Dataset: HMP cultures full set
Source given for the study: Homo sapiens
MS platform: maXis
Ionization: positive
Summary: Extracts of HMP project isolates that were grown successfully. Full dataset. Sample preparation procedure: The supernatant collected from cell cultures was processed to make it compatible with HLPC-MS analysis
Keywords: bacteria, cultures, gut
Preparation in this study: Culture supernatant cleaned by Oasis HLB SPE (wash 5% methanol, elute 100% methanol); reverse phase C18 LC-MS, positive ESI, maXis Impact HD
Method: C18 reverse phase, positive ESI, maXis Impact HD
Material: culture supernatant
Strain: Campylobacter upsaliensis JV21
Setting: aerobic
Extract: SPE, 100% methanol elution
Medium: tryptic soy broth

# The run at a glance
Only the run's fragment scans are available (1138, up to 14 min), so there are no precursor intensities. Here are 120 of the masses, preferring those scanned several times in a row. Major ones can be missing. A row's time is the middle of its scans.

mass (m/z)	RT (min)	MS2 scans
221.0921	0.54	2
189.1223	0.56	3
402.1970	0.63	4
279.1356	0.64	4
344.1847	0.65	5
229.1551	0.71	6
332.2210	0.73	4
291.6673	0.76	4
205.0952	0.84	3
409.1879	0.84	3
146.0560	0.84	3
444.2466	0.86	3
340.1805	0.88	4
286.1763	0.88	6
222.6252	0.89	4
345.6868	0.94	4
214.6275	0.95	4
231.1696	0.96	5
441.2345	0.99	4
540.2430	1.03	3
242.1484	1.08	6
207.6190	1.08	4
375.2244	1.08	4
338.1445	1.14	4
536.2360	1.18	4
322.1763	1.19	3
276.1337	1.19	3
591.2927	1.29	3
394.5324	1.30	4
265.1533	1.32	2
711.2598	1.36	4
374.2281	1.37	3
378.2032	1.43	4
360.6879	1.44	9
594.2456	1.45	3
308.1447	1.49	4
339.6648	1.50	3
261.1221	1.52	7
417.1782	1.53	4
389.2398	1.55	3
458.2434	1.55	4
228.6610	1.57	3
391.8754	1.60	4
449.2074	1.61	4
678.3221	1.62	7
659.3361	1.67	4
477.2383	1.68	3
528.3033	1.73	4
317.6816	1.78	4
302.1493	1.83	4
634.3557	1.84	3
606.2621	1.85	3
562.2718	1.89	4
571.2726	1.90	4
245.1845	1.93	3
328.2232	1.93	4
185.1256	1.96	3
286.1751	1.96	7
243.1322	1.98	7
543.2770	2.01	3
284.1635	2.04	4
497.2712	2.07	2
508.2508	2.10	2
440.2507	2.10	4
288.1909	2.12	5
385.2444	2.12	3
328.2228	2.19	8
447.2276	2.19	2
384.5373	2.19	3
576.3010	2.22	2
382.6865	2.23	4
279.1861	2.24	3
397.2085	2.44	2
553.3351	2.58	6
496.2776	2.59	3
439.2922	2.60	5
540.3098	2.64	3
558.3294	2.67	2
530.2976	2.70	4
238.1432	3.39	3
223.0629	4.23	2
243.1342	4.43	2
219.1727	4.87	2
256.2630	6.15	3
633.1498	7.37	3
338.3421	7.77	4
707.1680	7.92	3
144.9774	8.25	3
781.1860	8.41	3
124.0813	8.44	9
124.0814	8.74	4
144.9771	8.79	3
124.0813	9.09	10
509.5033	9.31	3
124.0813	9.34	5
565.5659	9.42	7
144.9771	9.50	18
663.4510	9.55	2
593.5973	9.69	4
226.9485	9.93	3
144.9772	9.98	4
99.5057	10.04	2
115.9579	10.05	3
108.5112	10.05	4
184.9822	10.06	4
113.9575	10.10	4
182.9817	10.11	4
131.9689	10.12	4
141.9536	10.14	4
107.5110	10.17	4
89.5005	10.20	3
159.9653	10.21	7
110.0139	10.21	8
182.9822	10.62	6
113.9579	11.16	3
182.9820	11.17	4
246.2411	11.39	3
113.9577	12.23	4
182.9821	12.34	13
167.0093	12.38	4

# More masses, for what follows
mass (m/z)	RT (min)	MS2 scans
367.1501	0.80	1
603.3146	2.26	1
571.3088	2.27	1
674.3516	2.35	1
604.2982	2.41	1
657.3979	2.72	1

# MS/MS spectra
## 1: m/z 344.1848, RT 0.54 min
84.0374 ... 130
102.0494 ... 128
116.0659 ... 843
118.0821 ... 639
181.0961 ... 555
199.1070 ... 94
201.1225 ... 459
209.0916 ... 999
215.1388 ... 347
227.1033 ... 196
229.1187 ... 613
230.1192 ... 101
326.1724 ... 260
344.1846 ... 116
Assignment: Ion C15H26N3O6+, likely [M+H]+ of C15H25N3O6; structure open.

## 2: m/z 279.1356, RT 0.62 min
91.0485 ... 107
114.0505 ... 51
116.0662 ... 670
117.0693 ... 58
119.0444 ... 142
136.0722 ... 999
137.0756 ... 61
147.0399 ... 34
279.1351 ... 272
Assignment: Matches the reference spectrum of tyrosyl-proline. Formula C14H18N2O4, ion [M+H]+, structure NC(Cc1ccc(O)cc1)C(=O)N1CCCC1C(=O)O. Regioisomers cannot be ruled out by MS2.

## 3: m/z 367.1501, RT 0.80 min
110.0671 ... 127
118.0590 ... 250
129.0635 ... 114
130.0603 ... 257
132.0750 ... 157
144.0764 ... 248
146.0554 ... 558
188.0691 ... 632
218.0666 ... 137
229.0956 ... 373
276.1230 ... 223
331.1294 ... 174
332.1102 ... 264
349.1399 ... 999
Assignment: Likely 1-beta-D-Glucopyranosyl-L-tryptophan, NC(Cc1cn(C2OC(CO)C(O)C(O)C2O)c2ccccc12)C(=O)O or a close isomer (C17H22N2O7, [M+H]+).
Chance of each structure for C17H22N2O7 [M+H]+: 1-beta-D-Glucopyranosyl-L-tryptophan, NC(Cc1cn(C2OC(CO)C(O)C(O)C2O)c2ccccc12)C(=O)O, p=19%; Tryptophan 2-C-mannoside, NC(Cc1c(C2OC(CO)C(O)C(O)C2O)[nH]c2ccccc12)C(=O)O, p=11%; none of these, p=70%

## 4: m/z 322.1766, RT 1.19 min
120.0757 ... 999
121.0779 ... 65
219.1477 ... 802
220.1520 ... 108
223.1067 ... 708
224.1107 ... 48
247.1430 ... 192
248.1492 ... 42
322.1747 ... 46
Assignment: Likely Val-Phe-Gly, CC(C)C(N)C(=O)NC(Cc1ccccc1)C(=O)NCC(=O)O or a close isomer (C16H23N3O4, [M+H]+).

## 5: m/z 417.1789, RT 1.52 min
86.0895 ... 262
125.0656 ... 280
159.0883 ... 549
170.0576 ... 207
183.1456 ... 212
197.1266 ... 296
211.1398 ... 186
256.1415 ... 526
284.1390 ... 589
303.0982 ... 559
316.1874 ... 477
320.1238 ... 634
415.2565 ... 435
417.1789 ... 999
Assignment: Likely O=C(O)CC(NC(=O)C(Cc1c[nH]c2ccccc12)NC(=O)C1CCCN1)C(=O)O or a close isomer (C20H24N4O6, [M+H]+).

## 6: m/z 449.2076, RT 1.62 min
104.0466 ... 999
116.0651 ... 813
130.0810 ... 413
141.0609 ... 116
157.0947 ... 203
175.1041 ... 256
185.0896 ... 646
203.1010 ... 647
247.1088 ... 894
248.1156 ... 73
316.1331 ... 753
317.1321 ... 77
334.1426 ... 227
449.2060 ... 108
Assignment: [M+H]+ of C18H32N4O7S; a weak lead is CSCCC(NC(=O)C(NC(=O)C(N)C(C)O)C(C)O)C(=O)N1CCCC1C(=O)O or something close to it.

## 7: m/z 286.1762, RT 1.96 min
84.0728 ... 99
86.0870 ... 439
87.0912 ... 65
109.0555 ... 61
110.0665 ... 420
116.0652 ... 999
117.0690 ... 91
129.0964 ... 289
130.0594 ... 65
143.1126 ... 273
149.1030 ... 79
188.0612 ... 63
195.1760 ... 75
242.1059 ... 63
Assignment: Ion C13H24N3O4+, likely [M+H]+ of C13H23N3O4; structure open. Much of the strong signal is not assigned to this ion.

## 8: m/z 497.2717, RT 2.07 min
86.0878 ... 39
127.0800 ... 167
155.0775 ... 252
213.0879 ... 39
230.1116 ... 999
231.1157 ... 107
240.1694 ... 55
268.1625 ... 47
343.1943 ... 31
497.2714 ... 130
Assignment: [M+H]+ of C22H36N6O7; a weak lead is CCC(C)C(NC(=O)C1CCCN1C(=O)CN)C(=O)N1CCCC1C(=O)NC(CC(N)=O)C(=O)O or something close to it. Likely class: Polypeptides.

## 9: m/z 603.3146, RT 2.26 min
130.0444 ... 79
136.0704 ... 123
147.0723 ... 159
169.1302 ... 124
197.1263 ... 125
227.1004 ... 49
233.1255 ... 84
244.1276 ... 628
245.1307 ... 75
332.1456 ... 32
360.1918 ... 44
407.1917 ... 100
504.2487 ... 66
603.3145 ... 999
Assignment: Likely CC(C)C(N)C(=O)N1CCCC1C(=O)NC(Cc1ccc(O)cc1)C(=O)N1CCCC1C(=O)NC(CCC(N)=O)C(=O)O or a close isomer (C29H42N6O8, [M+H]+).

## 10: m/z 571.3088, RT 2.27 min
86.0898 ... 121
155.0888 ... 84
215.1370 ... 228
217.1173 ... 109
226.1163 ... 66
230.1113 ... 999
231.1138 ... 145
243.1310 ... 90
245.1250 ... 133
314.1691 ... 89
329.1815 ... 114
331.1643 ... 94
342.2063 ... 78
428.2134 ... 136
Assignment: [M+H]+ of C25H42N6O9; a weak lead is CCC(C)C(NC(=O)C(N)CCC(=O)O)C(=O)NC(C(=O)N1CCCC1C(=O)NC(CC(N)=O)C(=O)O)C(C)C or something close to it.
Chance of each structure for C25H42N6O9 [M+H]+: CCC(C)C(NC(=O)C(N)CCC(=O)O)C(=O)NC(C(=O)N1CCCC1C(=O)NC(CC(N)=O)C(=O)O)C(C)C, p=13%; none of these, p=87%

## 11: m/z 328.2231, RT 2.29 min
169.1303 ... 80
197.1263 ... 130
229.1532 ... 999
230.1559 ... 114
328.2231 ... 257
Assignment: Ion C16H30N3O4+, likely [M+H]+ of C16H29N3O4; structure open. Likely class: Carboxylic acids and derivatives.
Chance of each structure for C16H29N3O4 [M+H]+: Diprotin B, CC(C)CC(NC(=O)C1CCCN1C(=O)C(N)C(C)C)C(=O)O, p=50%; CCC(C)C(NC(=O)C1CCCN1C(=O)C(N)C(C)C)C(=O)O, p=31%; none of these, p=19%

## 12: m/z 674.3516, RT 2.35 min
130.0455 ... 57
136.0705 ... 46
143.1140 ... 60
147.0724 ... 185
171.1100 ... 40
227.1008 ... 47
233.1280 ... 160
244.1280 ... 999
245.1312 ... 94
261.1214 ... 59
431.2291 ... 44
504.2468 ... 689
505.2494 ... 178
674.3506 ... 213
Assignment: [M+H]+ of C32H47N7O9; a weak lead is CC(N)C(=O)NC(C(=O)N1CCCC1C(=O)NC(Cc1ccc(O)cc1)C(=O)N1CCCC1C(=O)NC(CCC(N)=O)C(=O)O)C(C)C or something close to it.

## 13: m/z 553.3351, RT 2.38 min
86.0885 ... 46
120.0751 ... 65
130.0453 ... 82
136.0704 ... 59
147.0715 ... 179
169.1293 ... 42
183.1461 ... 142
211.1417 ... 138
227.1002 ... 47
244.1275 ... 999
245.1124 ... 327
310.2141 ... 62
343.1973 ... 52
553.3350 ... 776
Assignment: [M+H]+ of C26H44N6O7; a weak lead is CC(C)CC(N)C(=O)N1CCCC1C(=O)NC(C(=O)N1CCCC1C(=O)NC(CCC(N)=O)C(=O)O)C(C)C or something close to it.

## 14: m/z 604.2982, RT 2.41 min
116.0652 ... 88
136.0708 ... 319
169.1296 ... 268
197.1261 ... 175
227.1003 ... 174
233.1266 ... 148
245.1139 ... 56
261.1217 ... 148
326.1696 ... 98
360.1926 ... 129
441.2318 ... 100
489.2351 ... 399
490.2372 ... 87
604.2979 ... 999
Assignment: Likely beta-casochemotide-1, CC(C)C(NC(=O)C1CCCN1C(=O)C(N)Cc1ccc(O)cc1)C(=O)NC(CCC(=O)O)C(=O)N1CCCC1C(=O)O or a close isomer (C29H41N5O9, [M+H]+). Likely class: Polypeptides.

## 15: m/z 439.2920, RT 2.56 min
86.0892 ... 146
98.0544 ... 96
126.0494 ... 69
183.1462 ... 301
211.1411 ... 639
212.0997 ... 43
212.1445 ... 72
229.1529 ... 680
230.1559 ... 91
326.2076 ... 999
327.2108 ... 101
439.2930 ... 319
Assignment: Ion C22H39N4O5+, likely [M+H]+ of C22H38N4O5; structure open.
Chance of each structure for C22H38N4O5 [M+H]+: CC(C)CC(N)C(=O)N1CCCC1C(=O)N1CCCC1C(=O)NC(CC(C)C)C(=O)O, p=9%; CCC(C)C(N)C(=O)N1CCCC1C(=O)N1CCCC1C(=O)NC(CC(C)C)C(=O)O (in silico), p=7%; CCC(C)C(NC(=O)C1CCCN1C(=O)C1CCCN1C(=O)C(N)CC(C)C)C(=O)O (in silico), p=4%; CCC(C)C(N)C(=O)N1CCCC1C(=O)N1CCCC1C(=O)NC(C(=O)O)C(C)CC (in silico), p=4%; none of these, p=76%

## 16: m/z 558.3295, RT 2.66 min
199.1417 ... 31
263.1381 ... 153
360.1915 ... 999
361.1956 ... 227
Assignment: Likely CC(C)C(N)C(=O)NC(C(=O)N1CCCC1C(=O)N1CCCC1C(=O)NC(Cc1ccccc1)C(=O)O)C(C)C or a close isomer (C29H43N5O6, [M+H]+). Likely class: Polypeptides.

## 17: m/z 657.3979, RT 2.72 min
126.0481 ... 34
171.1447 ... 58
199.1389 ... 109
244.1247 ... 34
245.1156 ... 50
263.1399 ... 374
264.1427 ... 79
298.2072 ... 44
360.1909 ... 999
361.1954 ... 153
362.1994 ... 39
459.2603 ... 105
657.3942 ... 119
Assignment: [M+H]+ of C34H52N6O7; a weak lead is CC(C)C(N)C(=O)NC(C(=O)NC(C(=O)N1CCCC1C(=O)N1CCCC1C(=O)NC(Cc1ccccc1)C(=O)O)C(C)C)C(C)C or something close to it.

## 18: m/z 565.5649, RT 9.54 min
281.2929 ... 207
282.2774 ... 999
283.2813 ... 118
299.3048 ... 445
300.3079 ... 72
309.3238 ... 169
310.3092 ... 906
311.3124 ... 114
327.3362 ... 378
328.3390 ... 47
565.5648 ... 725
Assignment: Likely N-[2-(hexadecanoylamino)ethyl]octadecanamide, CCCCCCCCCCCCCCCCCC(=O)NCCNC(=O)CCCCCCCCCCCCCCC or a close isomer (C36H72N2O2, [M+H]+).

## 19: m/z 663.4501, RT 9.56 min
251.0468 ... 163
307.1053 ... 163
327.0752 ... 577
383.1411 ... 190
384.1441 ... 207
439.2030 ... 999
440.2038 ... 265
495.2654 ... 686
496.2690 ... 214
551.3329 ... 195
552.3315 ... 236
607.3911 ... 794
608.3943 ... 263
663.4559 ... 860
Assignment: [M+H]+ of C42H63O4P. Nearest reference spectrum Tris(2,4-di-tert-butylphenyl)phosphate, c1cc(C(C)(C)C)cc(C(C)(C)C)c1OP(=O)(Oc1ccc(C(C)(C)C)cc1C(C)(C)C)Oc1ccc(C(C)(C)C)cc1C(C)(C)C; the fit is partial, so an isomer is as likely.

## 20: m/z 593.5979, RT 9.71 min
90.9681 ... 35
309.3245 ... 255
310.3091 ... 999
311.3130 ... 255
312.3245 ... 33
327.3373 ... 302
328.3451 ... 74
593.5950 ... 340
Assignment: Likely CCCCCCCCCCCCCCCCCC(=O)NCCNC(=O)CCCCCCCCCCCCCCCCC or a close isomer (C38H76N2O2, [M+H]+). Likely class: Fatty Acyls.

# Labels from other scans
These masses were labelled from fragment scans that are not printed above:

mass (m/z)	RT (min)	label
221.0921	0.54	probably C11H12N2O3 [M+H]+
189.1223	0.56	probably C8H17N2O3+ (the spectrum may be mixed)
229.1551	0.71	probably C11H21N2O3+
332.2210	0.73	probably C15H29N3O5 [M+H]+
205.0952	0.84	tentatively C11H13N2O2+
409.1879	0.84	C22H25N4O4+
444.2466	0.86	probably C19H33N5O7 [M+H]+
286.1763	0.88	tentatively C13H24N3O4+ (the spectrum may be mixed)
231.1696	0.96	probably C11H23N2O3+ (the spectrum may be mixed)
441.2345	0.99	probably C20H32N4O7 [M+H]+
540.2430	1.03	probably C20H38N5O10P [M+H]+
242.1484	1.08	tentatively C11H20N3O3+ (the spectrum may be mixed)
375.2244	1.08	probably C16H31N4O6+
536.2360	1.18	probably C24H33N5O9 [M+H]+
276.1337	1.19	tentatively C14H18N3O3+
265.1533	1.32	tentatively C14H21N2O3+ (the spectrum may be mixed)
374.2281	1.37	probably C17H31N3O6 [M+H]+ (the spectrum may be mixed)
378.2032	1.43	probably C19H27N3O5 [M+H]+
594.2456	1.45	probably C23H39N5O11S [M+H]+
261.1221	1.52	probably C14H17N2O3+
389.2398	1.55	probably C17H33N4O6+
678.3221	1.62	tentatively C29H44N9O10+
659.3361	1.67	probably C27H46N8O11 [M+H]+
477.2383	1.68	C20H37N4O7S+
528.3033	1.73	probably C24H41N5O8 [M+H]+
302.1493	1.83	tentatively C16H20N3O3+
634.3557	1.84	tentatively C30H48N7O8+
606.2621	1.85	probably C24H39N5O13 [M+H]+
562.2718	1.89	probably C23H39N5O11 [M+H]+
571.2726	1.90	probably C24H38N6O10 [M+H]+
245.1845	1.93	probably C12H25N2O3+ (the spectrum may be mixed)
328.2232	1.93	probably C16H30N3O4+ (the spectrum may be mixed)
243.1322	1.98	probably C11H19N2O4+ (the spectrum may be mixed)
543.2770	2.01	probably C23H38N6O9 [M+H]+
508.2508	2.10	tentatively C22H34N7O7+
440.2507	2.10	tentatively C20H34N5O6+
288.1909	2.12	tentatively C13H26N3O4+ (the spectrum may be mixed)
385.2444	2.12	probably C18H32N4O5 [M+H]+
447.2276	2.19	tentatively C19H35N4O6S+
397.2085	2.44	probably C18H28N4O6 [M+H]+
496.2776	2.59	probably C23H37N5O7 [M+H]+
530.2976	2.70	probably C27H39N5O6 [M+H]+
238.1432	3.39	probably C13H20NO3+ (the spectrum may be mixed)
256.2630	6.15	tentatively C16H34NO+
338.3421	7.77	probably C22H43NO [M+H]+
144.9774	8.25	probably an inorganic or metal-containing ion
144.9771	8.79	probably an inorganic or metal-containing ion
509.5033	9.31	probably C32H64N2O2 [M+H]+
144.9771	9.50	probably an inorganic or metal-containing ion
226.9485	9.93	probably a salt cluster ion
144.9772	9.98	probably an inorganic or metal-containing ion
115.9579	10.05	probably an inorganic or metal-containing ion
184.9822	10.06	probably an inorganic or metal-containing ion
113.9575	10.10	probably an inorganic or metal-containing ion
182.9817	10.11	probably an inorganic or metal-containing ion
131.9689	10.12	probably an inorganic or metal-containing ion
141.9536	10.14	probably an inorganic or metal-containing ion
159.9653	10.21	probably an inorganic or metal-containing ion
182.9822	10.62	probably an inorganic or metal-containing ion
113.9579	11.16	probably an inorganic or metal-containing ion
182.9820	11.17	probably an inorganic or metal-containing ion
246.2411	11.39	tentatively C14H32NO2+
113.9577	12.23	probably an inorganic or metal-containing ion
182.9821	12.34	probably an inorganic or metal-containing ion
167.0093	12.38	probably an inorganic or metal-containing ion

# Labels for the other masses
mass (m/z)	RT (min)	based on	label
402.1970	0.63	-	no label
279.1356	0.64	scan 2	putatively tyrosyl-proline, C14H18N2O4 [M+H]+
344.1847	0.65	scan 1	probably C15H25N3O6 [M+H]+
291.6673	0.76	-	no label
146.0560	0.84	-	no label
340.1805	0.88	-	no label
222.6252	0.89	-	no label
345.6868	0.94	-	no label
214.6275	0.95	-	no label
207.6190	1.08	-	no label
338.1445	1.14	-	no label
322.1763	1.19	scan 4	likely Val-Phe-Gly or an isomer, C16H23N3O4 [M+H]+
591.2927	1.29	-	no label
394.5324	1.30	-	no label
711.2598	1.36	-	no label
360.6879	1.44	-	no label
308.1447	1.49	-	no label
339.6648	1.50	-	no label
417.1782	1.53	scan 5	likely O=C(O)CC(NC(=O)C(Cc1c[nH]c2ccccc12)NC(=O)C1CCCN1)C(=O)O or an isomer, C20H24N4O6 [M+H]+
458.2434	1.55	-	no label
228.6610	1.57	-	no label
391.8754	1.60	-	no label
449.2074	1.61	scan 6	tentatively CSCCC(NC(=O)C(NC(=O)C(N)C(C)O)C(C)O)C(=O)N1CCCC1C(=O)O or an isomer, C18H32N4O7S [M+H]+
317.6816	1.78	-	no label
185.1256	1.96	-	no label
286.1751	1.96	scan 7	probably C13H23N3O4 [M+H]+ (the spectrum may be mixed)
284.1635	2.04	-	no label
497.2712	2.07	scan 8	tentatively CCC(C)C(NC(=O)C1CCCN1C(=O)CN)C(=O)N1CCCC1C(=O)NC(CC(N)=O)C(=O)O or an isomer, C22H36N6O7 [M+H]+
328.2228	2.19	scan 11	probably C16H29N3O4 [M+H]+
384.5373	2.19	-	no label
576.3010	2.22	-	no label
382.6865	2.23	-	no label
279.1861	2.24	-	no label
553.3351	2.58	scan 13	tentatively CC(C)CC(N)C(=O)N1CCCC1C(=O)NC(C(=O)N1CCCC1C(=O)NC(CCC(N)=O)C(=O)O)C(C)C or an isomer, C26H44N6O7 [M+H]+
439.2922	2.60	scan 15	probably C22H38N4O5 [M+H]+
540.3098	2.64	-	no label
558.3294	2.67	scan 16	likely CC(C)C(N)C(=O)NC(C(=O)N1CCCC1C(=O)N1CCCC1C(=O)NC(Cc1ccccc1)C(=O)O)C(C)C or an isomer, C29H43N5O6 [M+H]+
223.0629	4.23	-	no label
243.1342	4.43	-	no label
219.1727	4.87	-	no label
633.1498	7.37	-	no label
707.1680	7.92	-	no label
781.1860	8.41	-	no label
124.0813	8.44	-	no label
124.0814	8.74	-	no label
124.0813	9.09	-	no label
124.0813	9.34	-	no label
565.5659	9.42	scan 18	likely N-[2-(hexadecanoylamino)ethyl]octadecanamide or an isomer, C36H72N2O2 [M+H]+, usually a lab contaminant
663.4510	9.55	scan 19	tentatively Tris(2,4-di-tert-butylphenyl)phosphate or an isomer, C42H63O4P [M+H]+, usually a lab contaminant
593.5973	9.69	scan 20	likely CCCCCCCCCCCCCCCCCC(=O)NCCNC(=O)CCCCCCCCCCCCCCCCC or an isomer, C38H76N2O2 [M+H]+, usually a lab contaminant
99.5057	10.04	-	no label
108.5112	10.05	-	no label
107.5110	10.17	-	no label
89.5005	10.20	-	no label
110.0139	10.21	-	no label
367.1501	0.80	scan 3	likely 1-beta-D-Glucopyranosyl-L-tryptophan or an isomer, C17H22N2O7 [M+H]+
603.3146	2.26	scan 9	likely CC(C)C(N)C(=O)N1CCCC1C(=O)NC(Cc1ccc(O)cc1)C(=O)N1CCCC1C(=O)NC(CCC(N)=O)C(=O)O or an isomer, C29H42N6O8 [M+H]+
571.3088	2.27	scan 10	tentatively CCC(C)C(NC(=O)C(N)CCC(=O)O)C(=O)NC(C(=O)N1CCCC1C(=O)NC(CC(N)=O)C(=O)O)C(C)C or an isomer, C25H42N6O9 [M+H]+
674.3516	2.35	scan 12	tentatively CC(N)C(=O)NC(C(=O)N1CCCC1C(=O)NC(Cc1ccc(O)cc1)C(=O)N1CCCC1C(=O)NC(CCC(N)=O)C(=O)O)C(C)C or an isomer, C32H47N7O9 [M+H]+
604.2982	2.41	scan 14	likely beta-casochemotide-1 or an isomer, C29H41N5O9 [M+H]+
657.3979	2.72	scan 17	tentatively CC(C)C(N)C(=O)NC(C(=O)NC(C(=O)N1CCCC1C(=O)N1CCCC1C(=O)NC(Cc1ccccc1)C(=O)O)C(C)C)C(C)C or an isomer, C34H52N6O7 [M+H]+

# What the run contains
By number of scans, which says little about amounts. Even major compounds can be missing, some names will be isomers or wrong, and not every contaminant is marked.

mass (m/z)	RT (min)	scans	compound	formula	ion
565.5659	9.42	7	likely N-[2-(hexadecanoylamino)ethyl]octadecanamide or an isomer, usually a lab contaminant	C36H72N2O2	[M+H]+
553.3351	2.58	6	tentatively CC(C)CC(N)C(=O)N1CCCC1C(=O)NC(C(=O)N1CCCC1C(=O)NC(CCC(N)=O)C(=O)O)C(C)C or an isomer	C26H44N6O7	[M+H]+
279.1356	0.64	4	putatively tyrosyl-proline	C14H18N2O4	[M+H]+
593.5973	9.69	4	likely CCCCCCCCCCCCCCCCCC(=O)NCCNC(=O)CCCCCCCCCCCCCCCCC or an isomer, usually a lab contaminant	C38H76N2O2	[M+H]+
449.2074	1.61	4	tentatively CSCCC(NC(=O)C(NC(=O)C(N)C(C)O)C(C)O)C(=O)N1CCCC1C(=O)O or an isomer	C18H32N4O7S	[M+H]+
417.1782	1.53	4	likely O=C(O)CC(NC(=O)C(Cc1c[nH]c2ccccc12)NC(=O)C1CCCN1)C(=O)O or an isomer	C20H24N4O6	[M+H]+
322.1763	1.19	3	likely Val-Phe-Gly or an isomer	C16H23N3O4	[M+H]+
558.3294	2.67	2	likely CC(C)C(N)C(=O)NC(C(=O)N1CCCC1C(=O)N1CCCC1C(=O)NC(Cc1ccccc1)C(=O)O)C(C)C or an isomer	C29H43N5O6	[M+H]+
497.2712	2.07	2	tentatively CCC(C)C(NC(=O)C1CCCN1C(=O)CN)C(=O)N1CCCC1C(=O)NC(CC(N)=O)C(=O)O or an isomer	C22H36N6O7	[M+H]+
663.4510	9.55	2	tentatively Tris(2,4-di-tert-butylphenyl)phosphate or an isomer, usually a lab contaminant	C42H63O4P	[M+H]+
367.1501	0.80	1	likely 1-beta-D-Glucopyranosyl-L-tryptophan or an isomer	C17H22N2O7	[M+H]+
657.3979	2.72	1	tentatively CC(C)C(N)C(=O)NC(C(=O)NC(C(=O)N1CCCC1C(=O)N1CCCC1C(=O)NC(Cc1ccccc1)C(=O)O)C(C)C)C(C)C or an isomer	C34H52N6O7	[M+H]+
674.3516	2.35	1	tentatively CC(N)C(=O)NC(C(=O)N1CCCC1C(=O)NC(Cc1ccc(O)cc1)C(=O)N1CCCC1C(=O)NC(CCC(N)=O)C(=O)O)C(C)C or an isomer	C32H47N7O9	[M+H]+
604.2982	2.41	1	likely beta-casochemotide-1 or an isomer	C29H41N5O9	[M+H]+
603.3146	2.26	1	likely CC(C)C(N)C(=O)N1CCCC1C(=O)NC(Cc1ccc(O)cc1)C(=O)N1CCCC1C(=O)NC(CCC(N)=O)C(=O)O or an isomer	C29H42N6O8	[M+H]+
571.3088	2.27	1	tentatively CCC(C)C(NC(=O)C(N)CCC(=O)O)C(=O)NC(C(=O)N1CCCC1C(=O)NC(CC(N)=O)C(=O)O)C(C)C or an isomer	C25H42N6O9	[M+H]+